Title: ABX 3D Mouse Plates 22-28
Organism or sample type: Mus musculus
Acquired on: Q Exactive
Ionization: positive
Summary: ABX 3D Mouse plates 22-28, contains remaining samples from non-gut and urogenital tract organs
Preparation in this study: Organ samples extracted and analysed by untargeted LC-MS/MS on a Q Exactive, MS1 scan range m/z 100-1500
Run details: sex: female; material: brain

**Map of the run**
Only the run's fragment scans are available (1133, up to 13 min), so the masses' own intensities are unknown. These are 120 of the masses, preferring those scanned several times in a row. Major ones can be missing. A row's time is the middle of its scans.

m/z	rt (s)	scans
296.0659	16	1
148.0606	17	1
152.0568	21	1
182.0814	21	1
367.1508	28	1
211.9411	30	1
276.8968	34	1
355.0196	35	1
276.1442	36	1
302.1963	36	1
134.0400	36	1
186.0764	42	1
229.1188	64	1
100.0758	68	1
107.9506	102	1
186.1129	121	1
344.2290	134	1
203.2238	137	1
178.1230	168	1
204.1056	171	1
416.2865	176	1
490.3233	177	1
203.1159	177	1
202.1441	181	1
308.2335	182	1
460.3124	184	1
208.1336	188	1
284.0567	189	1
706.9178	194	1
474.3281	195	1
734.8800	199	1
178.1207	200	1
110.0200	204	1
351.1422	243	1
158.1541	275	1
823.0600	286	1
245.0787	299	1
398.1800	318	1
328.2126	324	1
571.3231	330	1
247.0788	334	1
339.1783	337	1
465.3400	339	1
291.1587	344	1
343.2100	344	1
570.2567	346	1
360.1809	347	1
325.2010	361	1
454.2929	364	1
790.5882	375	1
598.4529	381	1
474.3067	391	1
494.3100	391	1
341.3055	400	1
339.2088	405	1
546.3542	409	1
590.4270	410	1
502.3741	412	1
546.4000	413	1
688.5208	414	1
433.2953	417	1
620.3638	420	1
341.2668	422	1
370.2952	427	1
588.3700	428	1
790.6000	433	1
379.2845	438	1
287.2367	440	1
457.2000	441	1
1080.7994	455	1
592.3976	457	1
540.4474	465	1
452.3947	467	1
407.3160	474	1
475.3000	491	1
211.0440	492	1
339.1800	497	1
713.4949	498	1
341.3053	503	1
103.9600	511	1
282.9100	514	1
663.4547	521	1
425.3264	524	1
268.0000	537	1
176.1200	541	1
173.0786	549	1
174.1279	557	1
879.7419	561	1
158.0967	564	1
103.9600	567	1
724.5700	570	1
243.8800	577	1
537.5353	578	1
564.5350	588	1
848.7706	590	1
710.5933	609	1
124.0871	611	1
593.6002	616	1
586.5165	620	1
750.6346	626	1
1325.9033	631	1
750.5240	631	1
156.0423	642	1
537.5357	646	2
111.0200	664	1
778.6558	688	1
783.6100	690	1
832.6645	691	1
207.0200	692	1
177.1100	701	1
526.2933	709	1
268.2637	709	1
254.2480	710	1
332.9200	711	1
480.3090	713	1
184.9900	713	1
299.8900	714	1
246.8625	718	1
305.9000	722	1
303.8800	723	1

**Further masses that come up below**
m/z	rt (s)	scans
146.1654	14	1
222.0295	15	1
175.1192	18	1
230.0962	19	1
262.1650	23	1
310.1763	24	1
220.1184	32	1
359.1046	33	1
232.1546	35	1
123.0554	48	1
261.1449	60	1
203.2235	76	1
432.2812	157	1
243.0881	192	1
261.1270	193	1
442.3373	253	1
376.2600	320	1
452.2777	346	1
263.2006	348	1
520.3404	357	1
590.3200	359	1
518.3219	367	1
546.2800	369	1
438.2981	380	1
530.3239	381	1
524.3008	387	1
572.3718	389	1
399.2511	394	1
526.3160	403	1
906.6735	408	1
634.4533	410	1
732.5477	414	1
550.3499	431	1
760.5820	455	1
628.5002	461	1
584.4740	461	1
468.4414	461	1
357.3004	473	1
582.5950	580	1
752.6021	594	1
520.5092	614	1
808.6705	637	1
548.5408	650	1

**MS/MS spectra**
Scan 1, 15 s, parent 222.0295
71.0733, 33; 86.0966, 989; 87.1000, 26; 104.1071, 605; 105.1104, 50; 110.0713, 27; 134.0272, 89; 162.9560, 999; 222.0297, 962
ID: Likely Phosphocholine, C[N+](C)(C)CCOP(=O)([O-])O (C5H14NO4P, [M+K]+). Estimated probability 0.79.
Structure candidates for C5H14NO4P [M+K]+, most likely first: 0.79 Phosphocholine, C[N+](C)(C)CCOP(=O)([O-])O; 0.21 something else
Assigned peaks: m/z 222.0297 C5H14KNO4P+ precursor; m/z 162.9560 C2H5KO4P+ (loss of C3H9N); m/z 104.1071 C5H14NO+ choline; m/z 86.0966 C5H12N+ (loss of H2KO4P)

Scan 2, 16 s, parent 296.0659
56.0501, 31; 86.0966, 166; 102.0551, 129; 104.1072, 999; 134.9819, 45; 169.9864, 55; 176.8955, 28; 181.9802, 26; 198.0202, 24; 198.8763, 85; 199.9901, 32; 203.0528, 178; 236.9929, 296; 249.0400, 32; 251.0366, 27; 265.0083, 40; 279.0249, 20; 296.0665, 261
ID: Likely Glycero-3-phosphocholine, C[N+](C)(C)CCOP(=O)([O-])OCC(O)CO (C8H20NO6P, [M+K]+). This ion alone may not settle the call. Estimated probability 0.81.
Assigned peaks: m/z 296.0665 C8H20KNO6P+ precursor; m/z 236.9929 C5H11KO6P+ (*CCOP(=O)([O-])OCC(O)CO); m/z 104.1072 C5H14NO+ choline; m/z 102.0551 C4H8NO2+; m/z 86.0966 C5H12N+

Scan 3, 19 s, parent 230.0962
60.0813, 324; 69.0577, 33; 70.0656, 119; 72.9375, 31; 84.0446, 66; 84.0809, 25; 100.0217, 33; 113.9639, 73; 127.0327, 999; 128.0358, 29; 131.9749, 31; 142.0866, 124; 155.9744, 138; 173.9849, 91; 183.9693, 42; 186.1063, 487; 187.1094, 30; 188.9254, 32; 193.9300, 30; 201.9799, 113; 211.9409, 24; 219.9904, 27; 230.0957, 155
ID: C9H15N3O2S, [M+H]+: Ergothioneine or an isomer (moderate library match). [nH]1c(CC(C(=O)[O-])[N+](C)(C)C)c[nH]c1=S.
Assigned peaks: m/z 230.0957 C9H16N3O2S+ precursor; m/z 186.1063 C8H16N3S+ (loss of CO2); m/z 127.0327 C5H7N2S+ (loss of C4H9NO2); m/z 100.0217 C4H6NS+ (loss of C5H10N2O2); m/z 60.0813 C3H10N+ (loss of C6H6N2O2S)

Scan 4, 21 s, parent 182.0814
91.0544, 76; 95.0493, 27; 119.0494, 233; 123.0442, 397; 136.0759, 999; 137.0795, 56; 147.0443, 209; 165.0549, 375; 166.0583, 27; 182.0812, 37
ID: Tyrosine, C9H11NO3, [M+H]+, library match (level 2). SMILES NC(Cc1ccc(O)cc1)C(=O)O.
Assigned peaks: m/z 182.0812 C9H12NO3+ precursor; m/z 165.0549 C9H9O3+ (loss of NH3); m/z 147.0443 C9H7O2+ (loss of H2O + NH3); m/z 136.0759 C8H10NO+ (loss of CH2O2); m/z 123.0442 C7H7O2+ (loss of C2H5NO); m/z 119.0494 C8H7O+ (loss of CH5NO2); m/z 95.0493 C6H7O+ (loss of C3H5NO2); m/z 91.0544 C7H7+ (loss of C2H5NO3)

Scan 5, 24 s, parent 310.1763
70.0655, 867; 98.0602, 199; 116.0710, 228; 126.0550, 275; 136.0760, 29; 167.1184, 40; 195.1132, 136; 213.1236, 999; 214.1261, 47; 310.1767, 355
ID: Likely Pro-Pro-Pro, O=C(O)C1CCCN1C(=O)C1CCCN1C(=O)C1CCCN1 or a close isomer (C15H23N3O4, [M+H]+). Estimated probability 0.79.
Assigned peaks: m/z 310.1767 C15H24N3O4+ precursor; m/z 213.1236 C10H17N2O3+ (loss of C5H7NO); m/z 195.1132 C10H15N2O2+ (loss of C5H9NO2); m/z 126.0550 C6H8NO2+ (loss of C9H16N2O2); m/z 116.0710 C5H10NO2+ (loss of C10H14N2O2); m/z 98.0602 C5H8NO+; m/z 70.0655 C4H8N+

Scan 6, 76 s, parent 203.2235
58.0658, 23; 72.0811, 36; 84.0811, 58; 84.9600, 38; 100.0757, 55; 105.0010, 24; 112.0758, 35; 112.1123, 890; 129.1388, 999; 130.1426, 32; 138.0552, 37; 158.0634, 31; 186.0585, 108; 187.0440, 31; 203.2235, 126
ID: Level 2: Spermine | C10H26N4 | [M+H]+ | NCCCNCCCCNCCCN.
Assigned peaks: m/z 203.2235 C10H27N4+ precursor; m/z 129.1388 C7H17N2+ (*CCCCNCCCN); m/z 84.0811 C5H10N+; m/z 72.0811 C4H10N+ (loss of C6H17N3); m/z 58.0658 C3H8N+ (loss of C7H19N3)

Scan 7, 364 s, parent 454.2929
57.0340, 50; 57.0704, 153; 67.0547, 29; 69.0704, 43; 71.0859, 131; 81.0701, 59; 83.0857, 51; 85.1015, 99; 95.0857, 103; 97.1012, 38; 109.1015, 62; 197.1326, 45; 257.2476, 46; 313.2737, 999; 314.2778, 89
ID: LPE 16:0, C21H44NO7P, [M+H]+; lysophosphatidylethanolamine by its class-specific fragments. Branching and the place of the chain on the backbone are not determined.
Assigned peaks: m/z 313.2737 C19H37O3+ (loss of C2H8NO4P); m/z 257.2476 C16H33O2+ (loss of C5H12NO5P); m/z 197.1326 C15H17+; m/z 109.1015 C8H13+; m/z 95.0857 C7H11+; m/z 85.1015 C6H13+; m/z 83.0857 C6H11+; m/z 81.0701 C6H9+; m/z 71.0859 C5H11+; m/z 69.0704 C5H9+; m/z 57.0704 C4H9+; m/z 57.0340 C3H5O+

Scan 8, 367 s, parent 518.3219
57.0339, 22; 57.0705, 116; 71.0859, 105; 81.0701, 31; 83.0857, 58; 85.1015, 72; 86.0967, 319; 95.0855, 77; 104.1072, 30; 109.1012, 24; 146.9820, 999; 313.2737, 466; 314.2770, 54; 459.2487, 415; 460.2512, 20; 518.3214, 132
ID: Probably LPC 16:0, C24H50NO7P, as [M+Na]+. Estimated probability 0.72.
Assigned peaks: m/z 518.3214 C24H50NNaO7P+ precursor; m/z 459.2487 C21H41NaO7P+ (loss of C3H9N); m/z 313.2737 C19H37O3+; m/z 146.9820 C2H5NaO4P+; m/z 95.0855 C7H11+; m/z 86.0967 C5H12N+; m/z 85.1015 C6H13+; m/z 83.0857 C6H11+; m/z 71.0859 C5H11+; m/z 57.0705 C4H9+

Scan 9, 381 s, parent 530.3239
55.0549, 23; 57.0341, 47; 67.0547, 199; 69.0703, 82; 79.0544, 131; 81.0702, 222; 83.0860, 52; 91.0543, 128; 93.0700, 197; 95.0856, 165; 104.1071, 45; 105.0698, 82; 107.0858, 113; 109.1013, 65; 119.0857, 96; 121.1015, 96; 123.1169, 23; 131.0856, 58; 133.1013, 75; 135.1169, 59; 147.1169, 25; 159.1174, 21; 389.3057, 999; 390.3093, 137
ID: Lipid: LPE 22:4 (C27H48NO7P, [M+H]+).
Assigned peaks: m/z 389.3057 C25H41O3+ (loss of C2H8NO4P); m/z 135.1169 C10H15+; m/z 133.1013 C10H13+; m/z 131.0856 C10H11+; m/z 121.1015 C9H13+; m/z 119.0857 C9H11+; m/z 109.1013 C8H13+; m/z 107.0858 C8H11+; m/z 105.0698 C8H9+; m/z 95.0856 C7H11+; m/z 93.0700 C7H9+; m/z 91.0543 C7H7+; m/z 83.0860 C6H11+; m/z 81.0702 C6H9+; m/z 79.0544 C6H7+; m/z 69.0703 C5H9+; m/z 67.0547 C5H7+; m/z 57.0341 C3H5O+

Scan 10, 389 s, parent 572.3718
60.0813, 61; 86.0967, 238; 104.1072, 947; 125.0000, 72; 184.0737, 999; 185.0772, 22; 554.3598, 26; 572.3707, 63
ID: [M+H]+ of LPC 22:4, C30H54NO7P (rule-based lipid annotation). The chain is known only by its carbons and double bonds.
Assigned peaks: m/z 572.3707 C30H55NO7P+ precursor; m/z 184.0737 C5H15NO4P+; m/z 125.0000 C2H6O4P+; m/z 104.1072 C5H14NO+; m/z 86.0967 C5H12N+; m/z 60.0813 C3H10N+

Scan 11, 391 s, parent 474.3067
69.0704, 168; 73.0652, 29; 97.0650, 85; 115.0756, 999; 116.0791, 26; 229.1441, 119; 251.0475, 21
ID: [M+NH4]+ of C24H40O8; best candidate, uncertain: 1,8,15,22-tetraoxacyclooctacosane-2,9,16,23-tetrone, O=C1CCCCCOC(=O)CCCCCOC(=O)CCCCCOC(=O)CCCCCO1. Estimated probability 0.55.
Structure candidates for C24H40O8 [M+NH4]+, most likely first: 0.55 1,8,15,22-tetraoxacyclooctacosane-2,9,16,23-tetrone, O=C1CCCCCOC(=O)CCCCCOC(=O)CCCCCOC(=O)CCCCCO1; 0.04 CC1CCCC(=O)OC(C)CCCC(=O)OC(C)CCCC(=O)OC(C)CCCC(=O)O1 (in silico); 0.41 something else
Assigned peaks: m/z 229.1441 C12H21O4+; m/z 115.0756 C6H11O2+; m/z 97.0650 C6H9O+; m/z 69.0704 C5H9+

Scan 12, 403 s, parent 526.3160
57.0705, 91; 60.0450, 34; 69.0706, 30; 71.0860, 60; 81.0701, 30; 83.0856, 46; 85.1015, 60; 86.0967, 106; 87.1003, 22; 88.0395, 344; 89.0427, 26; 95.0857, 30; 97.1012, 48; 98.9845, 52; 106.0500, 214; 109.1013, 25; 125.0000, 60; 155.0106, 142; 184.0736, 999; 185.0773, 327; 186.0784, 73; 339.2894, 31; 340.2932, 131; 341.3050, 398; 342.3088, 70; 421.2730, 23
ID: A weak lead: LPS 18:0, C24H48NO9P, [M+H]+. Estimated probability 0.55.
Assigned peaks: m/z 341.3050 C21H41O3+ (loss of C3H8NO6P); m/z 184.0736 C5H15NO4P+; m/z 155.0106 C3H8O5P+; m/z 125.0000 C2H6O4P+; m/z 106.0500 C3H8NO3+; m/z 98.9845 H4O4P+; m/z 97.1012 C7H13+; m/z 88.0395 C3H6NO2+; m/z 86.0967 C5H12N+; m/z 85.1015 C6H13+; m/z 83.0856 C6H11+; m/z 71.0860 C5H11+; m/z 57.0705 C4H9+

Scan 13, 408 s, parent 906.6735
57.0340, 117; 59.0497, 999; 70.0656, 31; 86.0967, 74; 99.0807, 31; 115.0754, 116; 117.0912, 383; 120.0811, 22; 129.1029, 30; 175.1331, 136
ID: Likely CC(O)COC(C)COC(C)COC(C)COC(C)COC(C)COC(C)COC(C)COC(C)COC(C)COC(C)COC(C)COC(C)COC(C)COC(C)CO (C45H92O16, [M+NH4]+). Estimated probability 0.77.
Structure candidates for C45H92O16 [M+NH4]+, most likely first: 0.77 CC(O)COC(C)COC(C)COC(C)COC(C)COC(C)COC(C)COC(C)COC(C)COC(C)COC(C)COC(C)COC(C)COC(C)COC(C)CO; 0.23 something else
Assigned peaks: m/z 175.1331 C9H19O3+; m/z 117.0912 C6H13O2+; m/z 115.0754 C6H11O2+; m/z 59.0497 C3H7O+; m/z 57.0340 C3H5O+

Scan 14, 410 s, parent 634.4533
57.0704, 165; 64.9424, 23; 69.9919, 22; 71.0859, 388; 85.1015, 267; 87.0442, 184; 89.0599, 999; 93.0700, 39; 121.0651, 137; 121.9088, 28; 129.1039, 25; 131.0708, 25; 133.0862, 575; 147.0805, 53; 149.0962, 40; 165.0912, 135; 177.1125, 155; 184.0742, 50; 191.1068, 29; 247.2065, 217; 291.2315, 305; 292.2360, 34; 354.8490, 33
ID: Level 2: Nonoxynol-9 | C33H60O10 | [M+NH4]+ | CCCCCCCCCc1ccc(OCCOCCOCCOCCOCCOCCOCCOCCOCCO)cc1.
Assigned peaks: m/z 291.2315 C19H31O2+ (*CCOCCOc1ccc(CCCCCCCCC)cc1); m/z 247.2065 C17H27O+ (*CCOc1ccc(CCCCCCCCC)cc1); m/z 191.1068 C12H15O2+; m/z 177.1125 C8H17O4+ (*CCOCCOCCOCCO); m/z 165.0912 C10H13O2+; m/z 149.0962 C10H13O+; m/z 147.0805 C10H11O+; m/z 133.0862 C6H13O3+ (*CCOCCOCCO); m/z 131.0708 C6H11O3+; m/z 121.0651 C8H9O+; m/z 93.0700 C7H9+; m/z 89.0599 C4H9O2+ (*CCOCCO); m/z 87.0442 C4H7O2+; m/z 85.1015 C6H13+ (*CCCCCC); m/z 71.0859 C5H11+ (*CCCCC); m/z 57.0704 C4H9+ (*CCCC)

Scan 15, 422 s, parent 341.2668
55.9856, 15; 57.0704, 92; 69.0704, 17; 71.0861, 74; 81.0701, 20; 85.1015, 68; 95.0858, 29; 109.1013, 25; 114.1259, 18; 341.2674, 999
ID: [M+Na]+ of C18H38O4; a weak lead is Triethylene Glycol Monododecyl Ether, CCCCCCCCCCCCOCCOCCOCCO or something close to it. Estimated probability 0.63. Likely class: Organooxygen compounds. This ion alone may not settle the call.
Assigned peaks: m/z 341.2674 C18H38NaO4+ precursor; m/z 109.1013 C8H13+; m/z 95.0858 C7H11+; m/z 85.1015 C6H13+; m/z 81.0701 C6H9+; m/z 71.0861 C5H11+; m/z 69.0704 C5H9+; m/z 57.0704 C4H9+

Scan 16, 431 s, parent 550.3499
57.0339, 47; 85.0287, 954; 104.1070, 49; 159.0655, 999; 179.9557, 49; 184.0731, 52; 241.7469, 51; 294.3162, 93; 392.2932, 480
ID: A weak lead: PE O-22:2;O, C27H52NO8P, [M+H]+. Estimated probability 0.84.
Assigned peaks: m/z 392.2932 C20H43NO4P+ (loss of C7H10O4); m/z 294.3162 C20H40N+; m/z 184.0731 C5H15NO4P+; m/z 159.0655 C7H11O4+; m/z 104.1070 C5H14NO+; m/z 85.0287 C4H5O2+; m/z 57.0339 C3H5O+

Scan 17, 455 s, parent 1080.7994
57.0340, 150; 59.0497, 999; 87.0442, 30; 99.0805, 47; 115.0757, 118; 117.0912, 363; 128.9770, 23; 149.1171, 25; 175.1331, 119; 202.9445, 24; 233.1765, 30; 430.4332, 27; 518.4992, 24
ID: [M+NH4]+ of C54H110O19; best candidate, uncertain: CC(O)COC(C)COC(C)COC(C)COC(C)COC(C)COC(C)COC(C)COC(C)COC(C)COC(C)COC(C)COC(C)COC(C)COC(C)COC(C)COC(C)COC(C)CO. Estimated probability 0.56.
Structure candidates for C54H110O19 [M+NH4]+, most likely first: 0.56 CC(O)COC(C)COC(C)COC(C)COC(C)COC(C)COC(C)COC(C)COC(C)COC(C)COC(C)COC(C)COC(C)COC(C)COC(C)COC(C)COC(C)COC(C)CO; 0.44 something else
Assigned peaks: m/z 175.1331 C9H19O3+; m/z 117.0912 C6H13O2+; m/z 115.0757 C6H11O2+; m/z 99.0805 C6H11O+; m/z 59.0497 C3H7O+; m/z 57.0340 C3H5O+

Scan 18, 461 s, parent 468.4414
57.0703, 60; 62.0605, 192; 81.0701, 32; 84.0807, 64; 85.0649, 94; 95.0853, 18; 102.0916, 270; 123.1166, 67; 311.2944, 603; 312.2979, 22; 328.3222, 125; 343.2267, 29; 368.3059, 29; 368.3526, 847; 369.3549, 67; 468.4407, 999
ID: Likely CCCCCCCCCCCCCCCCCC(=O)OCCN1C(C)(C)CC(O)CC1(C)C or a close isomer (C29H57NO3, [M+H]+). Estimated probability 0.72.
Assigned peaks: m/z 468.4407 C29H58NO3+ precursor; m/z 368.3526 C23H46NO2+ (loss of C6H12O); m/z 328.3222 C20H42NO2+ (loss of C9H16O); m/z 311.2944 C20H39O2+ (loss of C9H19NO); m/z 123.1166 C9H15+; m/z 102.0916 C5H12NO+; m/z 85.0649 C5H9O+; m/z 84.0807 C5H10N+; m/z 62.0605 C2H8NO+; m/z 57.0703 C4H9+

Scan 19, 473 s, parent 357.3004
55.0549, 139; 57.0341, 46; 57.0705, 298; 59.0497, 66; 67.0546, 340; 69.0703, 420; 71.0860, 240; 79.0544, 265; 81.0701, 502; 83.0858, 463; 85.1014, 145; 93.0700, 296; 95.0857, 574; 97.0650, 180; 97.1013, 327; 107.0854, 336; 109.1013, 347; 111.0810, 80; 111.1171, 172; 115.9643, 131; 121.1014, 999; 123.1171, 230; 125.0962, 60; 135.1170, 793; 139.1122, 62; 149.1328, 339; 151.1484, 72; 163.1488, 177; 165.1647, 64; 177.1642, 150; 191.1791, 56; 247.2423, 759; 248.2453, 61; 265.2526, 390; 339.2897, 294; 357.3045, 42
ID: A weak lead: MG 18:1, C21H40O4, [M+H]+. Estimated probability 0.51.
Assigned peaks: m/z 357.3045 C21H41O4+ precursor; m/z 339.2897 C21H39O3+ (loss of H2O); m/z 265.2526 C18H33O+ (loss of C3H8O3); m/z 247.2423 C18H31+; m/z 191.1791 C14H23+; m/z 177.1642 C13H21+; m/z 165.1647 C12H21+ (loss of C9H20O4); m/z 163.1488 C12H19+; m/z 151.1484 C11H19+; m/z 149.1328 C11H17+; m/z 139.1122 C9H15O+; m/z 135.1170 C10H15+; m/z 125.0962 C8H13O+; m/z 123.1171 C9H15+; m/z 121.1014 C9H13+; m/z 111.1171 C8H15+; m/z 111.0810 C7H11O+; m/z 109.1013 C8H13+; m/z 107.0854 C8H11+; m/z 97.1013 C7H13+; m/z 97.0650 C6H9O+; m/z 95.0857 C7H11+; m/z 93.0700 C7H9+; m/z 85.1014 C6H13+; m/z 83.0858 C6H11+; m/z 81.0701 C6H9+; m/z 79.0544 C6H7+; m/z 71.0860 C5H11+; m/z 69.0703 C5H9+; m/z 67.0546 C5H7+; m/z 59.0497 C3H7O+; m/z 57.0705 C4H9+; m/z 57.0341 C3H5O+; m/z 55.0549 C4H7+

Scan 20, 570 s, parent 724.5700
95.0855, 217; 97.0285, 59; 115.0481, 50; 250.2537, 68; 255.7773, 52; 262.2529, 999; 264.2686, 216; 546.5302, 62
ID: A weak lead: HexCer 36:3;O2, C42H77NO8, [M+H]+. Estimated probability 0.60.
Assigned peaks: m/z 264.2686 C18H34N+; m/z 262.2529 C18H32N+; m/z 250.2537 C17H32N+; m/z 97.0285 C5H5O2+; m/z 95.0855 C7H11+

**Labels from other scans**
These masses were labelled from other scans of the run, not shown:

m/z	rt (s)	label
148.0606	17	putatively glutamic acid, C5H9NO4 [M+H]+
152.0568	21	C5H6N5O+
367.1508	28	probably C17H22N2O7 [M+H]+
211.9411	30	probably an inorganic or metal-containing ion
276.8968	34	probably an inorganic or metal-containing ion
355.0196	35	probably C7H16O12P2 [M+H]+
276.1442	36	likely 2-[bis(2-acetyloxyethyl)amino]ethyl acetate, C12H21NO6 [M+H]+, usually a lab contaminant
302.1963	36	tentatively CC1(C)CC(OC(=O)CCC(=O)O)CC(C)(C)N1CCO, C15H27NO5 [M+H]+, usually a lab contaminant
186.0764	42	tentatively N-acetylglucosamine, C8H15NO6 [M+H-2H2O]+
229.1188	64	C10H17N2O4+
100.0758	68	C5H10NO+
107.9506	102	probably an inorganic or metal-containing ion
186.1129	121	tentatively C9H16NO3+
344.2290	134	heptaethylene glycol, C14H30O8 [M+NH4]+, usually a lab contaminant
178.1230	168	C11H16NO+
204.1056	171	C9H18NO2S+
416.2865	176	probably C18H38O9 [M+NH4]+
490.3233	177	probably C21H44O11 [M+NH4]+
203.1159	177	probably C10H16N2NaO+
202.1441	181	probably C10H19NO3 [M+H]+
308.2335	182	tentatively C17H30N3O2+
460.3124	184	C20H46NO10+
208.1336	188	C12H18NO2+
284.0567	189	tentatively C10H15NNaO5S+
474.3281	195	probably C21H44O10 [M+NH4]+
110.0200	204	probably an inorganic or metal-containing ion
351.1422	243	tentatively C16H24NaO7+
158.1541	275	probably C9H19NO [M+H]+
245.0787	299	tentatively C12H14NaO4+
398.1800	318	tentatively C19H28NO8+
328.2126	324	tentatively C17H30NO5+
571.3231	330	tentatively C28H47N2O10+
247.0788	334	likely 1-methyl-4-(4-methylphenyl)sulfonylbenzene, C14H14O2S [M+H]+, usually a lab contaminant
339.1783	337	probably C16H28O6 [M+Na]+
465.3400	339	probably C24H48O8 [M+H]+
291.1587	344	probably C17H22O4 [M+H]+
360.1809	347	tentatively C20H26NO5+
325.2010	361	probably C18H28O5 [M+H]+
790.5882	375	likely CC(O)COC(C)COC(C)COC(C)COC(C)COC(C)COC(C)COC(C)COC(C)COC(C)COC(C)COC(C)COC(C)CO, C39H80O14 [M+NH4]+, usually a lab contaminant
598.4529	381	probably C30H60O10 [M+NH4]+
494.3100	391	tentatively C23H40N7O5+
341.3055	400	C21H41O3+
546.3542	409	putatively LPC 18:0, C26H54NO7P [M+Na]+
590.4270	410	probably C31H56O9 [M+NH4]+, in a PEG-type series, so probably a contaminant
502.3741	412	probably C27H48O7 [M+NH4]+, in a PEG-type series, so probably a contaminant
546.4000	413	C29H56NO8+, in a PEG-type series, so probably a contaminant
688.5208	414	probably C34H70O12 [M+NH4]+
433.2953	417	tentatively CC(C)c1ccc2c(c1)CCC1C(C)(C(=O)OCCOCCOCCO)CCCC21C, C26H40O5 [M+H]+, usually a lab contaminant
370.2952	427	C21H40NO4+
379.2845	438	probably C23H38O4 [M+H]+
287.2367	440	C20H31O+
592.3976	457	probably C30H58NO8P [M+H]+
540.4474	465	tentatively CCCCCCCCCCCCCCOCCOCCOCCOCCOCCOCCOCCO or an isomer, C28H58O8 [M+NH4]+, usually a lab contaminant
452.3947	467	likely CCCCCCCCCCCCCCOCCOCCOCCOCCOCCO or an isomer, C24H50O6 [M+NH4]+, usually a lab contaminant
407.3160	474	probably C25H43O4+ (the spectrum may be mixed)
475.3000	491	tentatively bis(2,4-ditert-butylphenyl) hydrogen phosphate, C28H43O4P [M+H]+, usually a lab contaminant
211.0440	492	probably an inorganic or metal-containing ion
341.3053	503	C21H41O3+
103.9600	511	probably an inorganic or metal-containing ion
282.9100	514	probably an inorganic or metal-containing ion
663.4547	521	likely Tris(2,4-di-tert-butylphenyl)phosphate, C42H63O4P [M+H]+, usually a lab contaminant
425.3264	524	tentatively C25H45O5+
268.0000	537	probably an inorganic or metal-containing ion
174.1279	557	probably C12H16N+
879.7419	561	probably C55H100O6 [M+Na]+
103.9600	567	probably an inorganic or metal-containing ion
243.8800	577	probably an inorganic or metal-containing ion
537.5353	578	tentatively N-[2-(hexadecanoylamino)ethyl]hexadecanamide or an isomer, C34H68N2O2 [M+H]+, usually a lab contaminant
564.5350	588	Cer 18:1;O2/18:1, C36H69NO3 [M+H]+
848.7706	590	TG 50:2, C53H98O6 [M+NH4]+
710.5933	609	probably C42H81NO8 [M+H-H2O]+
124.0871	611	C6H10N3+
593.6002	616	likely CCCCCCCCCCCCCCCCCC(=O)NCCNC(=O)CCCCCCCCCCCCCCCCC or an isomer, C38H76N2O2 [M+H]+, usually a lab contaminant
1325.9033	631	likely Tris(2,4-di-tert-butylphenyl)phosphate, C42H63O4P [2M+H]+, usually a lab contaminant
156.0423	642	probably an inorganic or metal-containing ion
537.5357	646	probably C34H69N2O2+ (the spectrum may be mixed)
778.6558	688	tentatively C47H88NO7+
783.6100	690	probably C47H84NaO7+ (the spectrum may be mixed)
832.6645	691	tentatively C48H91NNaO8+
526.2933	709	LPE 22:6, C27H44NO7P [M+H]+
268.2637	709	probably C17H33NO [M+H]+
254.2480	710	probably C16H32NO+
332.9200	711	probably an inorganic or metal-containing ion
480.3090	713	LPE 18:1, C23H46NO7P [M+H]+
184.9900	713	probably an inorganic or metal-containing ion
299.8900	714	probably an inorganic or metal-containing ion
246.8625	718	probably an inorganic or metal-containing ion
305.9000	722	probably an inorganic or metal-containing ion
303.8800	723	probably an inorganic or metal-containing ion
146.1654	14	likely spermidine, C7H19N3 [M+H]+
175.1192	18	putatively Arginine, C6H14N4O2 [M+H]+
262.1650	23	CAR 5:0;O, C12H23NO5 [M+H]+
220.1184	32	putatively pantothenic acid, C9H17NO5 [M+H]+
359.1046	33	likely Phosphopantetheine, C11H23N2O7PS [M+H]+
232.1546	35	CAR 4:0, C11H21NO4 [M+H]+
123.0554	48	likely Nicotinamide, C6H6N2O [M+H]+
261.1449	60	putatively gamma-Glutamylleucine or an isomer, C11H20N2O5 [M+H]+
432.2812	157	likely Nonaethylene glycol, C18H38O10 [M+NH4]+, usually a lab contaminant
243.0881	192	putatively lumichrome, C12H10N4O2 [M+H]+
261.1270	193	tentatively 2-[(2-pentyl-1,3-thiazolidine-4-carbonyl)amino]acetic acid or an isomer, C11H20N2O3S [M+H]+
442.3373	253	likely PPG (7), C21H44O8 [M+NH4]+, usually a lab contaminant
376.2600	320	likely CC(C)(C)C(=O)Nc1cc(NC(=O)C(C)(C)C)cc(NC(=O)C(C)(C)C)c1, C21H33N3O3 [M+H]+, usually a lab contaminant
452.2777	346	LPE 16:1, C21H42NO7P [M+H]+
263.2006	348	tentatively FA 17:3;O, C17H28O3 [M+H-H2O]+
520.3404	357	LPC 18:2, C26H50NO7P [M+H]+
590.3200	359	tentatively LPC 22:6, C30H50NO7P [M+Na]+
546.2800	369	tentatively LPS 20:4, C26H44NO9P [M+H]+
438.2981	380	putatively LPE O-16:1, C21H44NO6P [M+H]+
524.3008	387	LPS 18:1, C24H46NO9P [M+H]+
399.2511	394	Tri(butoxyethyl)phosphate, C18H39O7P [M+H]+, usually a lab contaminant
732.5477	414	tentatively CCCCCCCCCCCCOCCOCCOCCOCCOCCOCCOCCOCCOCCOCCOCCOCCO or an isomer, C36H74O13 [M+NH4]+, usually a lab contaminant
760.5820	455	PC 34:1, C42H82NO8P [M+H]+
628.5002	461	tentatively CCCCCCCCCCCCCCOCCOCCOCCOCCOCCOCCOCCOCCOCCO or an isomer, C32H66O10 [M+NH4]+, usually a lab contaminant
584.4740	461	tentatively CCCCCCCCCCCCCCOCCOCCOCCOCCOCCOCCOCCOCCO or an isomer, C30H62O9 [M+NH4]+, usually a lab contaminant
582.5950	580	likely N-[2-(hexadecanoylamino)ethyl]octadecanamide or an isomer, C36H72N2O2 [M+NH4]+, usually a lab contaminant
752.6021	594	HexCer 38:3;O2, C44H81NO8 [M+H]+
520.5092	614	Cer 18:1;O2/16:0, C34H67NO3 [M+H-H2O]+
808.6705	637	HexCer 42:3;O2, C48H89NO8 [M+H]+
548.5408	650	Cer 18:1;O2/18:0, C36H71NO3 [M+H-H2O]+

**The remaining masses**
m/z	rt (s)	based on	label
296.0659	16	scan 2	likely Glycero-3-phosphocholine, C8H20NO6P [M+K]+
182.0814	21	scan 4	putatively Tyrosine, C9H11NO3 [M+H]+
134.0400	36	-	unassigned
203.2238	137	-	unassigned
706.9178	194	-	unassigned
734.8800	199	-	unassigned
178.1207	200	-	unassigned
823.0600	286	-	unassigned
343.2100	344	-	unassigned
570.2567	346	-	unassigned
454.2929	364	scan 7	LPE 16:0, C21H44NO7P [M+H]+
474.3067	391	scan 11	tentatively 1,8,15,22-tetraoxacyclooctacosane-2,9,16,23-tetrone, C24H40O8 [M+NH4]+, usually a lab contaminant
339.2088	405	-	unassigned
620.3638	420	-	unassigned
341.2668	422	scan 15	tentatively Triethylene Glycol Monododecyl Ether or an isomer, C18H38O4 [M+Na]+, usually a lab contaminant
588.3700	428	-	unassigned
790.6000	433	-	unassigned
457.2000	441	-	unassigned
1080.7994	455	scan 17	tentatively CC(O)COC(C)COC(C)COC(C)COC(C)COC(C)COC(C)COC(C)COC(C)COC(C)COC(C)COC(C)COC(C)COC(C)COC(C)COC(C)COC(C)COC(C)CO, C54H110O19 [M+NH4]+, usually a lab contaminant
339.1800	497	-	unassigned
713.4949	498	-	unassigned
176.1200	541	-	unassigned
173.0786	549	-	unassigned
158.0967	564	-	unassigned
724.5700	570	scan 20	tentatively HexCer 36:3;O2, C42H77NO8 [M+H]+
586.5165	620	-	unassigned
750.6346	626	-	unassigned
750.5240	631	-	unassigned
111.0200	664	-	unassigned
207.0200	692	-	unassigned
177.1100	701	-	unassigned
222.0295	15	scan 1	likely Phosphocholine, C5H14NO4P [M+K]+
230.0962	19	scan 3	tentatively Ergothioneine or an isomer, C9H15N3O2S [M+H]+
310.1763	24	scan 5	likely Pro-Pro-Pro or an isomer, C15H23N3O4 [M+H]+
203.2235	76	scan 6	putatively Spermine, C10H26N4 [M+H]+
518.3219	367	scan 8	likely LPC 16:0, C24H50NO7P [M+Na]+
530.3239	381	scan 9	LPE 22:4, C27H48NO7P [M+H]+
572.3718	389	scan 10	LPC 22:4, C30H54NO7P [M+H]+
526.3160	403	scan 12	tentatively LPS 18:0, C24H48NO9P [M+H]+
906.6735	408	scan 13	likely CC(O)COC(C)COC(C)COC(C)COC(C)COC(C)COC(C)COC(C)COC(C)COC(C)COC(C)COC(C)COC(C)COC(C)COC(C)CO, C45H92O16 [M+NH4]+, usually a lab contaminant
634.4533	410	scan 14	putatively Nonoxynol-9, C33H60O10 [M+NH4]+, usually a lab contaminant
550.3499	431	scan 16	tentatively PE O-22:2;O, C27H52NO8P [M+H]+
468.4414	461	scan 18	likely CCCCCCCCCCCCCCCCCC(=O)OCCN1C(C)(C)CC(O)CC1(C)C or an isomer, C29H57NO3 [M+H]+, usually a lab contaminant
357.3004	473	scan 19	tentatively MG 18:1, C21H40O4 [M+H]+

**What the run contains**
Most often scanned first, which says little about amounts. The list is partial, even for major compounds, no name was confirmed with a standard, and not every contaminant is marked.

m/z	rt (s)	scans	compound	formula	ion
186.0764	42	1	tentatively N-acetylglucosamine	C8H15NO6	[M+H-2H2O]+
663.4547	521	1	likely Tris(2,4-di-tert-butylphenyl)phosphate, usually a lab contaminant	C42H63O4P	[M+H]+
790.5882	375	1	likely CC(O)COC(C)COC(C)COC(C)COC(C)COC(C)COC(C)COC(C)COC(C)COC(C)COC(C)COC(C)COC(C)CO, usually a lab contaminant	C39H80O14	[M+NH4]+
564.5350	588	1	Cer 18:1;O2/18:1	C36H69NO3	[M+H]+
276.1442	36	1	likely 2-[bis(2-acetyloxyethyl)amino]ethyl acetate, usually a lab contaminant	C12H21NO6	[M+H]+
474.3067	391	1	tentatively 1,8,15,22-tetraoxacyclooctacosane-2,9,16,23-tetrone, usually a lab contaminant	C24H40O8	[M+NH4]+
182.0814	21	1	putatively Tyrosine	C9H11NO3	[M+H]+
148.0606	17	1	putatively glutamic acid	C5H9NO4	[M+H]+
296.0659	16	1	likely Glycero-3-phosphocholine	C8H20NO6P	[M+K]+
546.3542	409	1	putatively LPC 18:0	C26H54NO7P	[M+Na]+
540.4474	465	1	tentatively CCCCCCCCCCCCCCOCCOCCOCCOCCOCCOCCOCCO or an isomer, usually a lab contaminant	C28H58O8	[M+NH4]+
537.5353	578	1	tentatively N-[2-(hexadecanoylamino)ethyl]hexadecanamide or an isomer, usually a lab contaminant	C34H68N2O2	[M+H]+
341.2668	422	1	tentatively Triethylene Glycol Monododecyl Ether or an isomer, usually a lab contaminant	C18H38O4	[M+Na]+
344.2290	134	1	heptaethylene glycol, usually a lab contaminant	C14H30O8	[M+NH4]+
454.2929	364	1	LPE 16:0	C21H44NO7P	[M+H]+
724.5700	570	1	tentatively HexCer 36:3;O2	C42H77NO8	[M+H]+
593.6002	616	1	likely CCCCCCCCCCCCCCCCCC(=O)NCCNC(=O)CCCCCCCCCCCCCCCCC or an isomer, usually a lab contaminant	C38H76N2O2	[M+H]+
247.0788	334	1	likely 1-methyl-4-(4-methylphenyl)sulfonylbenzene, usually a lab contaminant	C14H14O2S	[M+H]+
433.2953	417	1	tentatively CC(C)c1ccc2c(c1)CCC1C(C)(C(=O)OCCOCCOCCO)CCCC21C, usually a lab contaminant	C26H40O5	[M+H]+
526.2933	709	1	LPE 22:6	C27H44NO7P	[M+H]+
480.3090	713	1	LPE 18:1	C23H46NO7P	[M+H]+
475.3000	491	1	tentatively bis(2,4-ditert-butylphenyl) hydrogen phosphate, usually a lab contaminant	C28H43O4P	[M+H]+
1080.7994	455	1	tentatively CC(O)COC(C)COC(C)COC(C)COC(C)COC(C)COC(C)COC(C)COC(C)COC(C)COC(C)COC(C)COC(C)COC(C)COC(C)COC(C)COC(C)COC(C)CO, usually a lab contaminant	C54H110O19	[M+NH4]+
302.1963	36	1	tentatively CC1(C)CC(OC(=O)CCC(=O)O)CC(C)(C)N1CCO, usually a lab contaminant	C15H27NO5	[M+H]+
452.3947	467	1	likely CCCCCCCCCCCCCCOCCOCCOCCOCCOCCO or an isomer, usually a lab contaminant	C24H50O6	[M+NH4]+
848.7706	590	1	TG 50:2	C53H98O6	[M+NH4]+
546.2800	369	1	tentatively LPS 20:4	C26H44NO9P	[M+H]+
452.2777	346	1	LPE 16:1	C21H42NO7P	[M+H]+
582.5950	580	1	likely N-[2-(hexadecanoylamino)ethyl]octadecanamide or an isomer, usually a lab contaminant	C36H72N2O2	[M+NH4]+
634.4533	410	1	putatively Nonoxynol-9, usually a lab contaminant	C33H60O10	[M+NH4]+
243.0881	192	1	putatively lumichrome	C12H10N4O2	[M+H]+
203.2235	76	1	putatively Spermine	C10H26N4	[M+H]+
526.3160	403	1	tentatively LPS 18:0	C24H48NO9P	[M+H]+
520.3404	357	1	LPC 18:2	C26H50NO7P	[M+H]+
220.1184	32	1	putatively pantothenic acid	C9H17NO5	[M+H]+
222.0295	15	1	likely Phosphocholine	C5H14NO4P	[M+K]+
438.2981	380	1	putatively LPE O-16:1	C21H44NO6P	[M+H]+
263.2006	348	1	tentatively FA 17:3;O	C17H28O3	[M+H-H2O]+
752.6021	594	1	HexCer 38:3;O2	C44H81NO8	[M+H]+
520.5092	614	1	Cer 18:1;O2/16:0	C34H67NO3	[M+H-H2O]+
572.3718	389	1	LPC 22:4	C30H54NO7P	[M+H]+
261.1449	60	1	putatively gamma-Glutamylleucine or an isomer	C11H20N2O5	[M+H]+
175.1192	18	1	putatively Arginine	C6H14N4O2	[M+H]+
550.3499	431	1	tentatively PE O-22:2;O	C27H52NO8P	[M+H]+
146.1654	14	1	likely spermidine	C7H19N3	[M+H]+
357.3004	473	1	tentatively MG 18:1	C21H40O4	[M+H]+
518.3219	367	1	likely LPC 16:0	C24H50NO7P	[M+Na]+
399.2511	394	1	Tri(butoxyethyl)phosphate, usually a lab contaminant	C18H39O7P	[M+H]+
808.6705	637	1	HexCer 42:3;O2	C48H89NO8	[M+H]+
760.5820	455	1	PC 34:1	C42H82NO8P	[M+H]+
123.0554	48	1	likely Nicotinamide	C6H6N2O	[M+H]+
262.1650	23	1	CAR 5:0;O	C12H23NO5	[M+H]+
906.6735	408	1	likely CC(O)COC(C)COC(C)COC(C)COC(C)COC(C)COC(C)COC(C)COC(C)COC(C)COC(C)COC(C)COC(C)COC(C)COC(C)CO, usually a lab contaminant	C45H92O16	[M+NH4]+
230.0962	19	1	tentatively Ergothioneine or an isomer	C9H15N3O2S	[M+H]+
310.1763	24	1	likely Pro-Pro-Pro or an isomer	C15H23N3O4	[M+H]+
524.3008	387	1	LPS 18:1	C24H46NO9P	[M+H]+
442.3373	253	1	likely PPG (7), usually a lab contaminant	C21H44O8	[M+NH4]+
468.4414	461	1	likely CCCCCCCCCCCCCCCCCC(=O)OCCN1C(C)(C)CC(O)CC1(C)C or an isomer, usually a lab contaminant	C29H57NO3	[M+H]+
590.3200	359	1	tentatively LPC 22:6	C30H50NO7P	[M+Na]+
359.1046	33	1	likely Phosphopantetheine	C11H23N2O7PS	[M+H]+
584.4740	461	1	tentatively CCCCCCCCCCCCCCOCCOCCOCCOCCOCCOCCOCCOCCO or an isomer, usually a lab contaminant	C30H62O9	[M+NH4]+
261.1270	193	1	tentatively 2-[(2-pentyl-1,3-thiazolidine-4-carbonyl)amino]acetic acid or an isomer	C11H20N2O3S	[M+H]+
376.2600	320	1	likely CC(C)(C)C(=O)Nc1cc(NC(=O)C(C)(C)C)cc(NC(=O)C(C)(C)C)c1, usually a lab contaminant	C21H33N3O3	[M+H]+
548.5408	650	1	Cer 18:1;O2/18:0	C36H71NO3	[M+H-H2O]+
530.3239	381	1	LPE 22:4	C27H48NO7P	[M+H]+
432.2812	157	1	likely Nonaethylene glycol, usually a lab contaminant	C18H38O10	[M+NH4]+
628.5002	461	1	tentatively CCCCCCCCCCCCCCOCCOCCOCCOCCOCCOCCOCCOCCOCCO or an isomer, usually a lab contaminant	C32H66O10	[M+NH4]+
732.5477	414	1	tentatively CCCCCCCCCCCCOCCOCCOCCOCCOCCOCCOCCOCCOCCOCCOCCOCCO or an isomer, usually a lab contaminant	C36H74O13	[M+NH4]+
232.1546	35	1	CAR 4:0	C11H21NO4	[M+H]+